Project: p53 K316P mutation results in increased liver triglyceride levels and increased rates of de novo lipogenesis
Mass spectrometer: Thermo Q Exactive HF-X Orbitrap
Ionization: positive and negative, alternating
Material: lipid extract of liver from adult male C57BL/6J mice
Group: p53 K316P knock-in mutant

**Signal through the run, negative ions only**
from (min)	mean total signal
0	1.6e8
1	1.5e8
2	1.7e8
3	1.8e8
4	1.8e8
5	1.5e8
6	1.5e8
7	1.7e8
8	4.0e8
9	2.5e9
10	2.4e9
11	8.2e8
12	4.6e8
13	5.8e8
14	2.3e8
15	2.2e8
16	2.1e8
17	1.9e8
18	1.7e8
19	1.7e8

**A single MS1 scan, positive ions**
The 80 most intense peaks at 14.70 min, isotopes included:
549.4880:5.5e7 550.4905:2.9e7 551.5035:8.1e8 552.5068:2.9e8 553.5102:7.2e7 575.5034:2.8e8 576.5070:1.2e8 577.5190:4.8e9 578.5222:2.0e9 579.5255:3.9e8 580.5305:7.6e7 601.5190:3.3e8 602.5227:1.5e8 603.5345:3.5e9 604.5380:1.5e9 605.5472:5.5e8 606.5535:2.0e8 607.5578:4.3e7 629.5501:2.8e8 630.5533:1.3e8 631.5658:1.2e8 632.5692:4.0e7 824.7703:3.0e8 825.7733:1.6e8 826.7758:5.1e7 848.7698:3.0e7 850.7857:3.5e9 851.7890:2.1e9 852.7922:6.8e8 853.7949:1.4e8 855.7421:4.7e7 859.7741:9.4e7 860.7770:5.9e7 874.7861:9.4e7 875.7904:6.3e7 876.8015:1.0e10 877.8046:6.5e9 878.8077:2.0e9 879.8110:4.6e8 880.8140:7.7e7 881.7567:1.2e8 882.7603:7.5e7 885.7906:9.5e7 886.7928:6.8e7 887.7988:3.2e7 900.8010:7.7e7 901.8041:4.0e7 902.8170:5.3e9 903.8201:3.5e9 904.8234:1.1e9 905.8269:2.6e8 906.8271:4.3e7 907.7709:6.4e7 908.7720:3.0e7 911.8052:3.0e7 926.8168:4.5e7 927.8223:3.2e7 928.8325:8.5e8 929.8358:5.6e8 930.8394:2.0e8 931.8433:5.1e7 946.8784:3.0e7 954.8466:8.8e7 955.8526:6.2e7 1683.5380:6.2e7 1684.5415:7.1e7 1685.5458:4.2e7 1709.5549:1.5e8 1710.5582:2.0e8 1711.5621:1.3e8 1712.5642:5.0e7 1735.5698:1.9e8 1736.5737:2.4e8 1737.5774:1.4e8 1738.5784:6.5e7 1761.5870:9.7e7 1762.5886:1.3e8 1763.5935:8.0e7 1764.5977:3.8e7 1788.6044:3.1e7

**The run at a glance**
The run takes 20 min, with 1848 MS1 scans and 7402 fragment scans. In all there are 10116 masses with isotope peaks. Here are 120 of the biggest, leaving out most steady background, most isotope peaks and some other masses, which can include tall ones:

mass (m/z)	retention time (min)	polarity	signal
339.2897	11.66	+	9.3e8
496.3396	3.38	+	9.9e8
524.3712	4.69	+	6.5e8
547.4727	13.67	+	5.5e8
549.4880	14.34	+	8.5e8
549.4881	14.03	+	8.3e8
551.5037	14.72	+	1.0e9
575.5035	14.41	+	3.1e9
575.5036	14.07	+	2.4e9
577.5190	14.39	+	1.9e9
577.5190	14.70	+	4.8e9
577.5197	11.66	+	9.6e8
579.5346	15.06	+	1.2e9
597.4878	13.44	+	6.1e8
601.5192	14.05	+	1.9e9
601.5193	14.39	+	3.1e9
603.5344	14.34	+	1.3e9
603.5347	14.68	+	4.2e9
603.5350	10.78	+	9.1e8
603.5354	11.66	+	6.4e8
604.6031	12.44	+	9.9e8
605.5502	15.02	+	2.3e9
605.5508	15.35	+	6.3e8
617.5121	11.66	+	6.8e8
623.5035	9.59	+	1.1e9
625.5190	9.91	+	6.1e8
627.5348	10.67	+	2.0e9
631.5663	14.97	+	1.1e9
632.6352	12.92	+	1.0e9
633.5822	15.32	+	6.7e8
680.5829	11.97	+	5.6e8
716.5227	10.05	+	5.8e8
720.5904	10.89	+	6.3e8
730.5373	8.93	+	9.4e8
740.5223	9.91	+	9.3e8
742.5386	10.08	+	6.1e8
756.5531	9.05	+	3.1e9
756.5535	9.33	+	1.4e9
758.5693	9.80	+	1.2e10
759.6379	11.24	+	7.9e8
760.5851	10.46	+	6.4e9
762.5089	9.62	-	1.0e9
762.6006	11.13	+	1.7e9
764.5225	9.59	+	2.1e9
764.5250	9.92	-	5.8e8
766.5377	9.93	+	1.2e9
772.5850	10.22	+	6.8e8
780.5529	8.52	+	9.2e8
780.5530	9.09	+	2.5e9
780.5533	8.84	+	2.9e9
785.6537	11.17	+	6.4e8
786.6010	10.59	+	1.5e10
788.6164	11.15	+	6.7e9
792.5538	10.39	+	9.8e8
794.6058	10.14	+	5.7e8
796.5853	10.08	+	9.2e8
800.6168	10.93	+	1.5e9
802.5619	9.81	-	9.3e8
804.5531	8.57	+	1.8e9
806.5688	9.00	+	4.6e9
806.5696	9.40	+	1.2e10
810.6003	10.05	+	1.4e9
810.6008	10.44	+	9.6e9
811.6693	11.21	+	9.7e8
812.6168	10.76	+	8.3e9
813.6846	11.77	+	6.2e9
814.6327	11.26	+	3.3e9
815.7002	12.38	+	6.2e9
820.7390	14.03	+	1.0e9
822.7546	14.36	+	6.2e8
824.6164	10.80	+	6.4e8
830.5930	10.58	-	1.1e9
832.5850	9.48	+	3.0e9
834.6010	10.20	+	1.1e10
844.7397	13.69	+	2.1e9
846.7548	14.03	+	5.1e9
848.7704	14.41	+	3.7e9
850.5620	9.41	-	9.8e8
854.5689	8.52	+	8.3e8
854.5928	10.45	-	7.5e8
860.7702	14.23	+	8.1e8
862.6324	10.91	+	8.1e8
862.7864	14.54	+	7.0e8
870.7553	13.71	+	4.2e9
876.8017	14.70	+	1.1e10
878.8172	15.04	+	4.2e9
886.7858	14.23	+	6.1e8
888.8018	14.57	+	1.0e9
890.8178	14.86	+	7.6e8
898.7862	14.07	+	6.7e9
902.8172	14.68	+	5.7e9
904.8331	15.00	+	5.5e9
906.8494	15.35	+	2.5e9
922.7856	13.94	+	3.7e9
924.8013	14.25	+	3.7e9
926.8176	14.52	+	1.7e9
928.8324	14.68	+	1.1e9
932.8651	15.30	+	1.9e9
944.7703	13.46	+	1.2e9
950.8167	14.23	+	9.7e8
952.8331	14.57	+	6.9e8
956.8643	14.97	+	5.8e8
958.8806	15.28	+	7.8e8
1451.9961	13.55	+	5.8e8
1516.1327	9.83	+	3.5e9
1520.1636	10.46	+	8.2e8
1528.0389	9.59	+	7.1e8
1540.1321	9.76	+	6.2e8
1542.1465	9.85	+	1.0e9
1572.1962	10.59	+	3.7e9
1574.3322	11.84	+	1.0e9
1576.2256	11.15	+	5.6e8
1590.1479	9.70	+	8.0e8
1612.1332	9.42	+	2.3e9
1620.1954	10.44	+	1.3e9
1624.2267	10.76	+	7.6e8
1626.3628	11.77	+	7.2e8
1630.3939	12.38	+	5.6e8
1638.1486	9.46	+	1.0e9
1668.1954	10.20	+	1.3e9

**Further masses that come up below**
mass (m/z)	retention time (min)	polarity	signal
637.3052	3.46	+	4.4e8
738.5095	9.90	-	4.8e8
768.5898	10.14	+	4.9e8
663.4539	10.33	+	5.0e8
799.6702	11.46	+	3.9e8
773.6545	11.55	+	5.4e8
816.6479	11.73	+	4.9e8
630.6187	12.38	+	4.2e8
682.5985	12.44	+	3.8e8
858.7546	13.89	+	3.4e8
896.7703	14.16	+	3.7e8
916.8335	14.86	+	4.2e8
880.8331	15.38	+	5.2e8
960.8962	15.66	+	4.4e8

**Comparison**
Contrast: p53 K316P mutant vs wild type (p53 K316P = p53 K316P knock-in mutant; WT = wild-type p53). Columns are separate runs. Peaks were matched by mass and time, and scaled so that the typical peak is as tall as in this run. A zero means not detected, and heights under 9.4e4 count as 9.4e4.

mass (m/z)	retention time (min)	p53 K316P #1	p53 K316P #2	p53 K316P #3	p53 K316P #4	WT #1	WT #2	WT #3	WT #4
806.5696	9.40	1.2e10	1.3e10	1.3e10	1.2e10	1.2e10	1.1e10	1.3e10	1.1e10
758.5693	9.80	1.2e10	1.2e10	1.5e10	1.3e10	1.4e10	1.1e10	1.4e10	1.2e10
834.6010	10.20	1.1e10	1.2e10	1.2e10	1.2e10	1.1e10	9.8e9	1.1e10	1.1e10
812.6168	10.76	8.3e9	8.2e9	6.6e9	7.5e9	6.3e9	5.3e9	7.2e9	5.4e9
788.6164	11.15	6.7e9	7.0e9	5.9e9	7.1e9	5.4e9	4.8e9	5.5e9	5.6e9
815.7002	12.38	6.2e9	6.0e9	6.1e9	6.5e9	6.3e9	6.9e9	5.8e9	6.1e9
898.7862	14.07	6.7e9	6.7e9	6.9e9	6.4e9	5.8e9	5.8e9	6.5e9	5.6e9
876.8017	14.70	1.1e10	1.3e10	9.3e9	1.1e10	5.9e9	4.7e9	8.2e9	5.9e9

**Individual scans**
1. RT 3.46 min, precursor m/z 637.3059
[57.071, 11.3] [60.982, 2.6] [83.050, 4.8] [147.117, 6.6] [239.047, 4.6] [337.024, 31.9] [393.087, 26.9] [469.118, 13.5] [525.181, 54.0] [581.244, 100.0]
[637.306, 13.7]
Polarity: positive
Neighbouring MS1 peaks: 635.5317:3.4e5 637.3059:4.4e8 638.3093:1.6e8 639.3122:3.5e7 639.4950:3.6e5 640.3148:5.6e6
Tentatively CC(C)(C)c1ccc(OP2(=O)OCC3(CO2)COP(=O)(Oc2ccc(C(C)(C)C)cc2C(C)(C)C)OC3)c(C(C)(C)C)c1 (C33H50O8P2, [M+H]+). Class: Organic phosphoric acids and derivatives.
Peak assignments:
  57.071 C4H9+
  83.050 C5H7O+
  147.117 C11H15+
  239.047 C11H12O4P+
  337.024 C11H15O8P2+
  393.087 C15H23O8P2+
  469.118 C21H27O8P2+ loss of C12H24
  525.181 C25H35O8P2+ loss of C8H16
  581.244 C29H43O8P2+ loss of C4H8
  637.306 C33H51O8P2+ precursor
Chance of each structure for C33H50O8P2 [M+H]+:
  CC(C)(C)c1ccc(OP2(=O)OCC3(CO2)COP(=O)(Oc2ccc(C(C)(C)C)cc2C(C)(C)C)OC3)c(C(C)(C)C)c1, p=0.65
  not listed, p=0.35

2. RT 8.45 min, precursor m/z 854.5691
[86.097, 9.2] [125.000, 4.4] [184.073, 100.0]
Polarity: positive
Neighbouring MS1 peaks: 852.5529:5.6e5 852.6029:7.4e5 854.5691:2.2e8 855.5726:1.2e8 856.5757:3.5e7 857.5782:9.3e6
[M+H]+ of PC 42:10, C50H80NO8P.
Peak assignments:
  86.097 C5H12N+
  125.000 C2H6O4P+
  184.073 C5H15NO4P+

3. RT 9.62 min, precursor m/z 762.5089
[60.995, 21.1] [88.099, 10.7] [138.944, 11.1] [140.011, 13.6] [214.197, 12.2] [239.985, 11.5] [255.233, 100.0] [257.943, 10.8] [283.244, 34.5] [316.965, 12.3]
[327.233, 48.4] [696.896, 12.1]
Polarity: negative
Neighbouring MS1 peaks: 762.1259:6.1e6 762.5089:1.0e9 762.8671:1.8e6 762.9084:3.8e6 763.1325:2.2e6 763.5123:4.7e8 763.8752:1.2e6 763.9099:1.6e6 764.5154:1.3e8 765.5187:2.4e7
Fragments are those of a phosphatidylethanolamine. Mass fits PE 16:0_22:6, C43H74NO8P, as [M-H]-.
Peak assignments:
  138.944 CO6P-
  140.011 C6H4O4-•
  283.244 C21H31-

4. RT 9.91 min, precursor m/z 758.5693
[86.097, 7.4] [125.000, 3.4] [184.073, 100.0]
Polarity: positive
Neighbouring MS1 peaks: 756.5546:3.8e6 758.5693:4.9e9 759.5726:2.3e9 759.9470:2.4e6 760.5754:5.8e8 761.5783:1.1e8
[M+H]+ of PC 34:2, C42H80NO8P.
Peak assignments:
  86.097 C5H12N+
  184.073 C5H15NO4P+

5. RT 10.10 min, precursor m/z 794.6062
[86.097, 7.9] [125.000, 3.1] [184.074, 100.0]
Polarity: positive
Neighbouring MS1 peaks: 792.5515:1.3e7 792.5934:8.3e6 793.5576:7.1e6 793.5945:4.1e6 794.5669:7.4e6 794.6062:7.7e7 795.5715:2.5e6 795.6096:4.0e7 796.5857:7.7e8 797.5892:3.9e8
ether phosphatidylcholine; PC O-38:5; C46H84NO7P; [M+H]+.
Peak assignments:
  86.097 C5H12N+
  184.074 C5H15NO4P+

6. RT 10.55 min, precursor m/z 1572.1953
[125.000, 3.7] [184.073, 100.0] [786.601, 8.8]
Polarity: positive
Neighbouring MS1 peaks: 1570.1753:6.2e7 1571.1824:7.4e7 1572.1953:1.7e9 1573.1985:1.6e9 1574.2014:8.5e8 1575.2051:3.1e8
Probably PC 36:2, C44H84NO8P, as [2M+H]+. This ion alone may not settle the call.
Peak assignments:
  184.073 C5H15NO4P+

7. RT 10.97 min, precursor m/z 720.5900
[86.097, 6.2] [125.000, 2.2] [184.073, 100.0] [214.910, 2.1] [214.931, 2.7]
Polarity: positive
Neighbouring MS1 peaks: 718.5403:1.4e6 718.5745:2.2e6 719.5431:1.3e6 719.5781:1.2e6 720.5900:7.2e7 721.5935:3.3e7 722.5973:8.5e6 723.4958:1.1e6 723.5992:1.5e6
ether phosphatidylcholine; PC O-32:0; C40H82NO7P; [M+H]+. Only the total of carbons and double bonds is known.
Peak assignments:
  86.097 C5H12N+
  184.073 C5H15NO4P+

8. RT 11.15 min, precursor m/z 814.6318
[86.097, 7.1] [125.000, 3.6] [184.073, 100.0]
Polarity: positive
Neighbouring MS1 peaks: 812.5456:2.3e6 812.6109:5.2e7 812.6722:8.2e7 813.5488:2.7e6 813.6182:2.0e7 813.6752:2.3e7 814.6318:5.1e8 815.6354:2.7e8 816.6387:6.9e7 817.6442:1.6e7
PC 38:2, C46H88NO8P, [M+H]+; phosphatidylcholine by its class-specific fragments.
Peak assignments:
  86.097 C5H12N+
  184.073 C5H15NO4P+

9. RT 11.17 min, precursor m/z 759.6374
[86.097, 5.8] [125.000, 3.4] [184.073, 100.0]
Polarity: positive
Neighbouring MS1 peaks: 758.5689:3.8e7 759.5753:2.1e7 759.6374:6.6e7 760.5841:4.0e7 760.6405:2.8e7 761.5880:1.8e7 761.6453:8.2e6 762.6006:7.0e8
[M+H]+ of SM 38:1;O2, C43H87N2O6P (rule-based lipid annotation).
Peak assignments:
  86.097 C5H12N+
  184.073 C5H15NO4P+

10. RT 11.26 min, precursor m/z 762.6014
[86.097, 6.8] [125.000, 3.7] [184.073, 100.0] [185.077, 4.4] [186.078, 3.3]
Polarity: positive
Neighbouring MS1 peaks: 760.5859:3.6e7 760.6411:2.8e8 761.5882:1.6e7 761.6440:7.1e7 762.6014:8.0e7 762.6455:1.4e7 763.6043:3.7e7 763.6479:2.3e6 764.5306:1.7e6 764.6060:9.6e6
Level 3: PC 34:0 | C42H84NO8P | [M+H]+.
Peak assignments:
  86.097 C5H12N+
  184.073 C5H15NO4P+

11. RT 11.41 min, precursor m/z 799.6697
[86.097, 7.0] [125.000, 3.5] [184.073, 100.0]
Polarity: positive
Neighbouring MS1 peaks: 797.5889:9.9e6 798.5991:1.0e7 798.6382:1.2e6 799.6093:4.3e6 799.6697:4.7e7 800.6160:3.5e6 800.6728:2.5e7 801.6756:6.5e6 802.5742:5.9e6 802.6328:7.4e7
Level 3: SM 41:2;O2 | C46H91N2O6P | [M+H]+.
Peak assignments:
  86.097 C5H12N+
  184.073 C5H15NO4P+

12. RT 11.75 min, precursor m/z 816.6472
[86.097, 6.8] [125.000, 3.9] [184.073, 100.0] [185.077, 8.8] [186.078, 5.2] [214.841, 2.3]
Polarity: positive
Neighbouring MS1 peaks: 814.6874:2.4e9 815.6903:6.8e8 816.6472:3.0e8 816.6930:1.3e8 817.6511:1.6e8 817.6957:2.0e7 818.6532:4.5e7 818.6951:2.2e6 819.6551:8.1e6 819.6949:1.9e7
[M+H]+ of PC 38:1, C46H90NO8P (rule-based lipid annotation).
Peak assignments:
  86.097 C5H12N+
  184.073 C5H15NO4P+

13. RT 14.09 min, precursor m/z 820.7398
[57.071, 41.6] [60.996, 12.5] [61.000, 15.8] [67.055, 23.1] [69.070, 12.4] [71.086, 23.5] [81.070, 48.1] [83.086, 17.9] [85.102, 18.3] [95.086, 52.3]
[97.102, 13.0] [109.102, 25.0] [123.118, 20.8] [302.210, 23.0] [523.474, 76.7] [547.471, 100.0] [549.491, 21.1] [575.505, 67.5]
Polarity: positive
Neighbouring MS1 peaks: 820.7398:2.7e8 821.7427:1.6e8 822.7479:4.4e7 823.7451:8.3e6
triacylglycerol; TG 48:2; C51H94O6; [M+NH4]+.
Peak assignments:
  57.071 C4H9+
  67.055 C5H7+
  69.070 C5H9+
  71.086 C5H11+
  81.070 C6H9+
  83.086 C6H11+
  85.102 C6H13+
  95.086 C7H11+
  97.102 C7H13+
  109.102 C8H13+
  123.118 C9H15+
  523.474 C33H63O4+
  549.491 C35H65O4+
  575.505 C37H67O4+

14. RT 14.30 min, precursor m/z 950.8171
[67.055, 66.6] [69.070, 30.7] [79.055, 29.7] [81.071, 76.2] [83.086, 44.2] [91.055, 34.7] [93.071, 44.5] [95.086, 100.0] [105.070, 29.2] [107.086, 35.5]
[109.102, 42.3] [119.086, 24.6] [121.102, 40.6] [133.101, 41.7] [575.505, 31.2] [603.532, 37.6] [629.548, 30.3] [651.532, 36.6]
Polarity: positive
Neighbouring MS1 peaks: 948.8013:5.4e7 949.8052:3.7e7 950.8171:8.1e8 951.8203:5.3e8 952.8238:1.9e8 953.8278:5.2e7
[M+NH4]+ of TG 58:7, C61H104O6 (rule-based lipid annotation).
Peak assignments:
  67.055 C5H7+
  69.070 C5H9+
  79.055 C6H7+
  81.071 C6H9+
  83.086 C6H11+
  91.055 C7H7+
  93.071 C7H9+
  95.086 C7H11+
  105.070 C8H9+
  107.086 C8H11+
  109.102 C8H13+
  119.086 C9H11+
  121.102 C9H13+
  133.101 C10H13+
  575.505 C37H67O4+

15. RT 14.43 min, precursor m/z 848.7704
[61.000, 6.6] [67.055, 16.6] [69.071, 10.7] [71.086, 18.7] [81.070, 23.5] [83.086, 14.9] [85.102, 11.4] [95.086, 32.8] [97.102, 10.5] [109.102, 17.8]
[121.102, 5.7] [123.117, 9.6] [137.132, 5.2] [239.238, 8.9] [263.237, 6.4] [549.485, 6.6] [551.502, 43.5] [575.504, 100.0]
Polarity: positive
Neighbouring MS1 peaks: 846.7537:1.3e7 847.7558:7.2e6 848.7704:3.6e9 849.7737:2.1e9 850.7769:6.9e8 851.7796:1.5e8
Level 3: TG 50:2 | C53H98O6 | [M+NH4]+.
Peak assignments:
  67.055 C5H7+
  69.071 C5H9+
  71.086 C5H11+
  81.070 C6H9+
  83.086 C6H11+
  85.102 C6H13+
  95.086 C7H11+
  97.102 C7H13+
  109.102 C8H13+
  121.102 C9H13+
  123.117 C9H15+
  137.132 C10H17+
  239.238 C16H31O+
  575.504 C37H67O4+

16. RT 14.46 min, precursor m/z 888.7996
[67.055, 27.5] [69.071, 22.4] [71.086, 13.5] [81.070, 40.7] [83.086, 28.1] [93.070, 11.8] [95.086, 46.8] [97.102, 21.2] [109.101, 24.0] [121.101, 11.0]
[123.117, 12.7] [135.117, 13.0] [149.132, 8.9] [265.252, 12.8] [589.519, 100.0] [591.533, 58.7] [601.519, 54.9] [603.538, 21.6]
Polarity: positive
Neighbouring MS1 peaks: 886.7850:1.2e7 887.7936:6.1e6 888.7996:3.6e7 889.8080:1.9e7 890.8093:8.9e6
Lipid: TG 53:3 (C56H102O6, [M+NH4]+).
Peak assignments:
  67.055 C5H7+
  69.071 C5H9+
  71.086 C5H11+
  81.070 C6H9+
  83.086 C6H11+
  93.070 C7H9+
  95.086 C7H11+
  97.102 C7H13+
  109.101 C8H13+
  121.101 C9H13+
  123.117 C9H15+
  135.117 C10H15+
  149.132 C11H17+
  589.519 C38H69O4+
  601.519 C39H69O4+
  603.538 C39H71O4+

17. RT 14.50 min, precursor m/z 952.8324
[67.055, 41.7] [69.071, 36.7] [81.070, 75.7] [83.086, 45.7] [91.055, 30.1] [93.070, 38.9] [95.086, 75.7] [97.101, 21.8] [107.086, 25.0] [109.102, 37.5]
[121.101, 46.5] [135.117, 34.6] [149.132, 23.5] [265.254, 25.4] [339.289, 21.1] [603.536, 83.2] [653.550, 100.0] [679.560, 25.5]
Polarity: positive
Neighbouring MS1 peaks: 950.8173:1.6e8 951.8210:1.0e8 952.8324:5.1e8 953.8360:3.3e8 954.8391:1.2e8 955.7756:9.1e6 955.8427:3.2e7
[M+NH4]+ of TG 58:6, C61H106O6 (rule-based lipid annotation).
Peak assignments:
  67.055 C5H7+
  69.071 C5H9+
  81.070 C6H9+
  83.086 C6H11+
  91.055 C7H7+
  93.070 C7H9+
  95.086 C7H11+
  97.101 C7H13+
  107.086 C8H11+
  109.102 C8H13+
  121.101 C9H13+
  135.117 C10H15+
  149.132 C11H17+
  265.254 C18H33O+
  603.536 C39H71O4+
  653.550 C43H73O4+

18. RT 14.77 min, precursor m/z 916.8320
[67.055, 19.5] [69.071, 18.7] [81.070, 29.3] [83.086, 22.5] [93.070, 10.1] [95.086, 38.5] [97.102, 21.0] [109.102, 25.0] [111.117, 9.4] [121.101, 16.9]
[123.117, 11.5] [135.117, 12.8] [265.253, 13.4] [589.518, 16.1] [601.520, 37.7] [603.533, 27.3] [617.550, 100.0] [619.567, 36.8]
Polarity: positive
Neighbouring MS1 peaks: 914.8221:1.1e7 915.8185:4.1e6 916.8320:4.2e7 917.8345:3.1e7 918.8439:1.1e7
triacylglycerol; TG 55:3; C58H106O6; [M+NH4]+. Sum composition; the individual chains are not resolved.
Peak assignments:
  67.055 C5H7+
  69.071 C5H9+
  81.070 C6H9+
  83.086 C6H11+
  93.070 C7H9+
  95.086 C7H11+
  97.102 C7H13+
  109.102 C8H13+
  111.117 C8H15+
  121.101 C9H13+
  123.117 C9H15+
  135.117 C10H15+
  265.253 C18H33O+
  601.520 C39H69O4+
  617.550 C40H73O4+
  619.567 C40H75O4+

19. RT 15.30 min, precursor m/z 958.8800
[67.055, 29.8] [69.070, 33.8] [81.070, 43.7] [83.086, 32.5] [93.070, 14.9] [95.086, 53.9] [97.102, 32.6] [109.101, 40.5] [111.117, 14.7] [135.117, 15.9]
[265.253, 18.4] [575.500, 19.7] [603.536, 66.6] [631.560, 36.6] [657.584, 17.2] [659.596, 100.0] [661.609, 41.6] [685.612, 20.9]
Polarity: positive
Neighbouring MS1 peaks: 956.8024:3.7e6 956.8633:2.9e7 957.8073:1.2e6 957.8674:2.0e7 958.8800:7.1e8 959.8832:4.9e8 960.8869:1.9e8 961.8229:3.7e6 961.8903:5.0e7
Lipid: TG 58:3 (C61H112O6, [M+NH4]+). Only the total of carbons and double bonds is known.
Peak assignments:
  67.055 C5H7+
  69.070 C5H9+
  81.070 C6H9+
  83.086 C6H11+
  93.070 C7H9+
  95.086 C7H11+
  97.102 C7H13+
  109.101 C8H13+
  111.117 C8H15+
  135.117 C10H15+
  265.253 C18H33O+
  603.536 C39H71O4+
  657.584 C43H77O4+

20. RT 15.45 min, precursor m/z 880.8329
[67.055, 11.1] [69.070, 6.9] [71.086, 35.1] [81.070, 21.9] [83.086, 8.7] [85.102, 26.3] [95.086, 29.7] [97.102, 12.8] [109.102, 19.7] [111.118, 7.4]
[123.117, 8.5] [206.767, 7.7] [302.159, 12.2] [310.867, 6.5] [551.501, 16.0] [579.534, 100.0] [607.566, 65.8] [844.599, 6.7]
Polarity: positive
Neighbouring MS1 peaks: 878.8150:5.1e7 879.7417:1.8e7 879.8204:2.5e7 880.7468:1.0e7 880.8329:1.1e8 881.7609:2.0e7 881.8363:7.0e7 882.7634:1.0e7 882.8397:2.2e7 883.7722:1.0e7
Lipid: TG 52:0 (C55H106O6, [M+NH4]+). Only the total of carbons and double bonds is known.
Peak assignments:
  67.055 C5H7+
  69.070 C5H9+
  71.086 C5H11+
  81.070 C6H9+
  83.086 C6H11+
  85.102 C6H13+
  95.086 C7H11+
  97.102 C7H13+
  109.102 C8H13+
  111.118 C8H15+
  123.117 C9H15+
  607.566 C39H75O4+

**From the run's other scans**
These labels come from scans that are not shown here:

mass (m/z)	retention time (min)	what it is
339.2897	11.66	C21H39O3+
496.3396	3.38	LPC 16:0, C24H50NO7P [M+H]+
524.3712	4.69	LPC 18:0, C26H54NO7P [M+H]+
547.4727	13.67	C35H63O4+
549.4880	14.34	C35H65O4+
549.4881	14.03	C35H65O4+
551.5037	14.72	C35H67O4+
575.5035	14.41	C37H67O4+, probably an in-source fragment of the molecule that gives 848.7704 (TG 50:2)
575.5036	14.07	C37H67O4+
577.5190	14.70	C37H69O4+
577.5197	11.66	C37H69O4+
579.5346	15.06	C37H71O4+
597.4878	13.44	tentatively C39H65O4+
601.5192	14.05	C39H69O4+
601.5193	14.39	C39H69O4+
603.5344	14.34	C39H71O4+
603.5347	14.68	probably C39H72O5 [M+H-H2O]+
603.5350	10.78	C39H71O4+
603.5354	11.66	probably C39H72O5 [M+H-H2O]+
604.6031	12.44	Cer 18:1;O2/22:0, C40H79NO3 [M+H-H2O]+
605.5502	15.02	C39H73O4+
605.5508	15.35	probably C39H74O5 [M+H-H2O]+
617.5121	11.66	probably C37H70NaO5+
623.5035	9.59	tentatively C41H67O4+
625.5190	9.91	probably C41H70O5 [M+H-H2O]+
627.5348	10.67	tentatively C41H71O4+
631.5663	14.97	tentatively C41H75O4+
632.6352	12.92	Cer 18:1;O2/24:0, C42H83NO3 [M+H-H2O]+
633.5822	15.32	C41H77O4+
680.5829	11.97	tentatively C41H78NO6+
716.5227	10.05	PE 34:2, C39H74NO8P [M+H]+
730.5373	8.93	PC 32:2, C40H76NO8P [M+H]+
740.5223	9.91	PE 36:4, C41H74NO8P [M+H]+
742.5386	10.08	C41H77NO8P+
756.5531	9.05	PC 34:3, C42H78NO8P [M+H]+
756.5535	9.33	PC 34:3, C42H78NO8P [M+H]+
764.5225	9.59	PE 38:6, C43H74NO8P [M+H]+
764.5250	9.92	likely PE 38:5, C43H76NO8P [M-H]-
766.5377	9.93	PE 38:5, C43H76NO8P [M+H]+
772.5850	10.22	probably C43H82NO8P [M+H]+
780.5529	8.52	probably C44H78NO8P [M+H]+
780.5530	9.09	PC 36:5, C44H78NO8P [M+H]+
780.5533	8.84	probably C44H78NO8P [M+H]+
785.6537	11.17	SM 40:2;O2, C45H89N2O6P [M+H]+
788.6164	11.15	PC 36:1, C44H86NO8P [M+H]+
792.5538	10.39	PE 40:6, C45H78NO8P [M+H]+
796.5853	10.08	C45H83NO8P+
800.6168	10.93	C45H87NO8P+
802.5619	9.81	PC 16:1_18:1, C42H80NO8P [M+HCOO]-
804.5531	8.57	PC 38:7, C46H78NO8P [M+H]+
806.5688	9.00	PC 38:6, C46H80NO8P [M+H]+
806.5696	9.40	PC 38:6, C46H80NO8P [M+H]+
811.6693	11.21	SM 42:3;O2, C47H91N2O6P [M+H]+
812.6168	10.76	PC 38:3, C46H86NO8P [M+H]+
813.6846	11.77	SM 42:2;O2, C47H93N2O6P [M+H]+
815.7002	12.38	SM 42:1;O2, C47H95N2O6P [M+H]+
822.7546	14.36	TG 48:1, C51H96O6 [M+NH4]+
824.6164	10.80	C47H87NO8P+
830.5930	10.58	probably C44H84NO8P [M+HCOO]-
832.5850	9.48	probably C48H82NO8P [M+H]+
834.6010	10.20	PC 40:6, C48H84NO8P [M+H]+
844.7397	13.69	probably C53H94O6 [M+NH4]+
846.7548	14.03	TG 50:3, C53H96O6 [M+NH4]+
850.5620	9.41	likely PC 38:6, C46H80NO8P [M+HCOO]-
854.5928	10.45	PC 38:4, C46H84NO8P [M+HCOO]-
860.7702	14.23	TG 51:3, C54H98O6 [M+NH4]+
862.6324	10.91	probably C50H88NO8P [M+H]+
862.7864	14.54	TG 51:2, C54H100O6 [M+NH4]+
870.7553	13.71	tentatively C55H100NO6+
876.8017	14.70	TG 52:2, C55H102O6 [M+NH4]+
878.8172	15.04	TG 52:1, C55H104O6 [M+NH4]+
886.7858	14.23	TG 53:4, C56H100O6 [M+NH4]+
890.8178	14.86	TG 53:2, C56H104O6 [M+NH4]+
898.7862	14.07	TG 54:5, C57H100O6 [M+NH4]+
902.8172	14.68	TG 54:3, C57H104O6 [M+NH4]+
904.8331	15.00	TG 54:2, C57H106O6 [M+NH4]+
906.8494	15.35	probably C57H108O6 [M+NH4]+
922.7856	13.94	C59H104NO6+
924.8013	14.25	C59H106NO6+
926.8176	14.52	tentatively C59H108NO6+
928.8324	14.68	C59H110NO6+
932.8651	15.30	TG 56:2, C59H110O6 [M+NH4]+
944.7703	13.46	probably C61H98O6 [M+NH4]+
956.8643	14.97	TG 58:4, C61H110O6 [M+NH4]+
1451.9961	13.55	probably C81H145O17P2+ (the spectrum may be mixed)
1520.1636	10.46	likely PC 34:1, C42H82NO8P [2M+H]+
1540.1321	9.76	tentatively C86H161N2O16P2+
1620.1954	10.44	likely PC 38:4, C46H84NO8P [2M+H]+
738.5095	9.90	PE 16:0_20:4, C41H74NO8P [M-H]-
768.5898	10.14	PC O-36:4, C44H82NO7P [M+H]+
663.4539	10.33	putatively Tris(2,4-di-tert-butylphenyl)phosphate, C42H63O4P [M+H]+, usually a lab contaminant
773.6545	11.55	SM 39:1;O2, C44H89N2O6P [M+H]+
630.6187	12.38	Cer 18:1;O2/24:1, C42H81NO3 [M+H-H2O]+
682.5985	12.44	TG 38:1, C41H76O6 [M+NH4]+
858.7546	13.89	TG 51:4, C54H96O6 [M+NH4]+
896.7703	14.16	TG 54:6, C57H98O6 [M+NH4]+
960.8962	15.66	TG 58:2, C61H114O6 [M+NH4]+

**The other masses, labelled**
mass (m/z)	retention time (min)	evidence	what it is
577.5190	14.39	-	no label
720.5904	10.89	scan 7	PC O-32:0, C40H82NO7P [M+H]+
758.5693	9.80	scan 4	PC 34:2, C42H80NO8P [M+H]+
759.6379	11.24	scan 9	SM 38:1;O2, C43H87N2O6P [M+H]+
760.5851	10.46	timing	probably [M+H]+ of the molecule that gives 1520.1636 (likely PC 34:1)
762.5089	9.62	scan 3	PE 16:0_22:6, C43H74NO8P [M-H]-
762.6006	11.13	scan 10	PC 34:0, C42H84NO8P [M+H]+
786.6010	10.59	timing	probably [M+H]+ of the molecule that gives 1572.1962 (likely PC 36:2)
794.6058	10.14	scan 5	PC O-38:5, C46H84NO7P [M+H]+
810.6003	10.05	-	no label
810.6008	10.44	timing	probably [M+H]+ of the molecule that gives 1620.1954 (likely PC 38:4)
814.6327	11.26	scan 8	PC 38:2, C46H88NO8P [M+H]+
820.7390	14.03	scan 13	TG 48:2, C51H94O6 [M+NH4]+
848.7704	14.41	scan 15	TG 50:2, C53H98O6 [M+NH4]+
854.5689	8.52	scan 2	PC 42:10, C50H80NO8P [M+H]+
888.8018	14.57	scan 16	TG 53:3, C56H102O6 [M+NH4]+
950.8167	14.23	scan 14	TG 58:7, C61H104O6 [M+NH4]+
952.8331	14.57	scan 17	TG 58:6, C61H106O6 [M+NH4]+
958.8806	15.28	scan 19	TG 58:3, C61H112O6 [M+NH4]+
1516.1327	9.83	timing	probably [2M+H]+ of the molecule that gives 758.5693 (PC 34:2)
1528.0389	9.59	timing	probably [2M+H]+ of the molecule that gives 764.5225 (PE 38:6)
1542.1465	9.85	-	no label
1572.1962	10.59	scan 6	likely PC 36:2, C44H84NO8P [2M+H]+
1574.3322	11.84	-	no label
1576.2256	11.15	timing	probably [2M+H]+ of the molecule that gives 788.6164 (PC 36:1)
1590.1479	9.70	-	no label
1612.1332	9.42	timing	probably [2M+H]+ of the molecule that gives 806.5696 (PC 38:6)
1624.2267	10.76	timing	probably [2M+H]+ of the molecule that gives 812.6168 (PC 38:3)
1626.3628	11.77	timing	probably [2M+H]+ of the molecule that gives 813.6846 (SM 42:2;O2)
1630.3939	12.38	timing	probably [2M+H]+ of the molecule that gives 815.7002 (SM 42:1;O2)
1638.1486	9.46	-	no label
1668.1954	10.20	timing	probably [2M+H]+ of the molecule that gives 834.6010 (PC 40:6)
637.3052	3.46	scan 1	tentatively CC(C)(C)c1ccc(OP2(=O)OCC3(CO2)COP(=O)(Oc2ccc(C(C)(C)C)cc2C(C)(C)C)OC3)c(C(C)(C)C)c1, C33H50O8P2 [M+H]+, usually a lab contaminant
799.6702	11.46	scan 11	SM 41:2;O2, C46H91N2O6P [M+H]+
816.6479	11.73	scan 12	PC 38:1, C46H90NO8P [M+H]+
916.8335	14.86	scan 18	TG 55:3, C58H106O6 [M+NH4]+
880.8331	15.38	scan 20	TG 52:0, C55H106O6 [M+NH4]+

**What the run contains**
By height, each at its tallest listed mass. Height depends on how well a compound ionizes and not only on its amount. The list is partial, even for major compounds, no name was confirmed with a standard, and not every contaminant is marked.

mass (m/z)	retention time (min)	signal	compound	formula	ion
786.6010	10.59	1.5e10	likely PC 36:2	C44H84NO8P	probably [M+H]+
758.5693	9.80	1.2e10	PC 34:2	C42H80NO8P	[M+H]+
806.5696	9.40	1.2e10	PC 38:6	C46H80NO8P	[M+H]+
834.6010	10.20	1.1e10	PC 40:6	C48H84NO8P	[M+H]+
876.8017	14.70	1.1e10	TG 52:2	C55H102O6	[M+NH4]+
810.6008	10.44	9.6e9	likely PC 38:4	C46H84NO8P	probably [M+H]+
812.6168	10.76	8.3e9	PC 38:3	C46H86NO8P	[M+H]+
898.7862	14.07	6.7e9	TG 54:5	C57H100O6	[M+NH4]+
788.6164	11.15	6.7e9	PC 36:1	C44H86NO8P	[M+H]+
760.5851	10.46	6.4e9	likely PC 34:1	C42H82NO8P	probably [M+H]+
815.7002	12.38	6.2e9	SM 42:1;O2	C47H95N2O6P	[M+H]+
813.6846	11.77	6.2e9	SM 42:2;O2	C47H93N2O6P	[M+H]+
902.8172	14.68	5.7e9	TG 54:3	C57H104O6	[M+NH4]+
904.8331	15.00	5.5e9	TG 54:2	C57H106O6	[M+NH4]+
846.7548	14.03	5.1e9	TG 50:3	C53H96O6	[M+NH4]+
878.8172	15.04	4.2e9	TG 52:1	C55H104O6	[M+NH4]+
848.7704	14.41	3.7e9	TG 50:2	C53H98O6	[M+NH4]+
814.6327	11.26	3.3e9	PC 38:2	C46H88NO8P	[M+H]+
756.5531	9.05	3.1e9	PC 34:3	C42H78NO8P	[M+H]+
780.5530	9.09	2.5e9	PC 36:5	C44H78NO8P	[M+H]+
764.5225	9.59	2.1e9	PE 38:6	C43H74NO8P	[M+H]+
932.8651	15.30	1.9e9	TG 56:2	C59H110O6	[M+NH4]+
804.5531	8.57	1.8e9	PC 38:7	C46H78NO8P	[M+H]+
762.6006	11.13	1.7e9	PC 34:0	C42H84NO8P	[M+H]+
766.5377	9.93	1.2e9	PE 38:5	C43H76NO8P	[M+H]+
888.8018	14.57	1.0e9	TG 53:3	C56H102O6	[M+NH4]+
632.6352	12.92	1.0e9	Cer 18:1;O2/24:0	C42H83NO3	[M+H-H2O]+
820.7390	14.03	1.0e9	TG 48:2	C51H94O6	[M+NH4]+
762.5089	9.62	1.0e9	PE 16:0_22:6	C43H74NO8P	[M-H]-
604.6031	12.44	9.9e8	Cer 18:1;O2/22:0	C40H79NO3	[M+H-H2O]+
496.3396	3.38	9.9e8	LPC 16:0	C24H50NO7P	[M+H]+
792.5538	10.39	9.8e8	PE 40:6	C45H78NO8P	[M+H]+
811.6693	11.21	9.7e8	SM 42:3;O2	C47H91N2O6P	[M+H]+
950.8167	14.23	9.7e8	TG 58:7	C61H104O6	[M+NH4]+
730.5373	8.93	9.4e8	PC 32:2	C40H76NO8P	[M+H]+
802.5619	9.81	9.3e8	PC 16:1_18:1	C42H80NO8P	[M+HCOO]-
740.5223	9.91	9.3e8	PE 36:4	C41H74NO8P	[M+H]+
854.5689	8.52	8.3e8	PC 42:10	C50H80NO8P	[M+H]+
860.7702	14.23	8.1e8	TG 51:3	C54H98O6	[M+NH4]+
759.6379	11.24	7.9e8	SM 38:1;O2	C43H87N2O6P	[M+H]+
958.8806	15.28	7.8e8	TG 58:3	C61H112O6	[M+NH4]+
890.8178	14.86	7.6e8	TG 53:2	C56H104O6	[M+NH4]+
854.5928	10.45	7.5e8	PC 38:4	C46H84NO8P	[M+HCOO]-
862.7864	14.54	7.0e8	TG 51:2	C54H100O6	[M+NH4]+
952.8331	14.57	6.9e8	TG 58:6	C61H106O6	[M+NH4]+
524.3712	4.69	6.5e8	LPC 18:0	C26H54NO7P	[M+H]+
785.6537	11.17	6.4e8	SM 40:2;O2	C45H89N2O6P	[M+H]+
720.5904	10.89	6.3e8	PC O-32:0	C40H82NO7P	[M+H]+
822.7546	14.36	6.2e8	TG 48:1	C51H96O6	[M+NH4]+
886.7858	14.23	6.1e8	TG 53:4	C56H100O6	[M+NH4]+
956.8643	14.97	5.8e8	TG 58:4	C61H110O6	[M+NH4]+
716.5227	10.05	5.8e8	PE 34:2	C39H74NO8P	[M+H]+
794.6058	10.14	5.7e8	PC O-38:5	C46H84NO7P	[M+H]+
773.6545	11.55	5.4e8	SM 39:1;O2	C44H89N2O6P	[M+H]+
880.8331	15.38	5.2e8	TG 52:0	C55H106O6	[M+NH4]+
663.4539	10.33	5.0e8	putatively Tris(2,4-di-tert-butylphenyl)phosphate, usually a lab contaminant	C42H63O4P	[M+H]+
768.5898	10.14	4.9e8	PC O-36:4	C44H82NO7P	[M+H]+
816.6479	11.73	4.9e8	PC 38:1	C46H90NO8P	[M+H]+
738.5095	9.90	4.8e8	PE 16:0_20:4	C41H74NO8P	[M-H]-
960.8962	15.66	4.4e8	TG 58:2	C61H114O6	[M+NH4]+
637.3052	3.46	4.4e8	tentatively CC(C)(C)c1ccc(OP2(=O)OCC3(CO2)COP(=O)(Oc2ccc(C(C)(C)C)cc2C(C)(C)C)OC3)c(C(C)(C)C)c1, usually a lab contaminant	C33H50O8P2	[M+H]+
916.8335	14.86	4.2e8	TG 55:3	C58H106O6	[M+NH4]+
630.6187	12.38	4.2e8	Cer 18:1;O2/24:1	C42H81NO3	[M+H-H2O]+
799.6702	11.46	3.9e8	SM 41:2;O2	C46H91N2O6P	[M+H]+
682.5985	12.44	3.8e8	TG 38:1	C41H76O6	[M+NH4]+
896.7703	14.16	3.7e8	TG 54:6	C57H98O6	[M+NH4]+
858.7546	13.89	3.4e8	TG 51:4	C54H96O6	[M+NH4]+

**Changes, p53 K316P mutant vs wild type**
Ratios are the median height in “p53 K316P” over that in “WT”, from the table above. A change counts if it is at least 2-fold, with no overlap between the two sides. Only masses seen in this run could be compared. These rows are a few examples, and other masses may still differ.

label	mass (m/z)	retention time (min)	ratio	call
TG 52:2, C55H102O6 [M+NH4]+	876.8017	14.70	1.9	no clear change
PC 38:3, C46H86NO8P [M+H]+	812.6168	10.76	1.3	no clear change
PC 36:1, C44H86NO8P [M+H]+	788.6164	11.15	1.3	no clear change
TG 54:5, C57H100O6 [M+NH4]+	898.7862	14.07	1.2	no clear change
PC 40:6, C48H84NO8P [M+H]+	834.6010	10.20	1.1	no clear change
PC 38:6, C46H80NO8P [M+H]+	806.5696	9.40	1.1	no clear change
SM 42:1;O2, C47H95N2O6P [M+H]+	815.7002	12.38	0.99	no clear change
PC 34:2, C42H80NO8P [M+H]+	758.5693	9.80	0.96	no clear change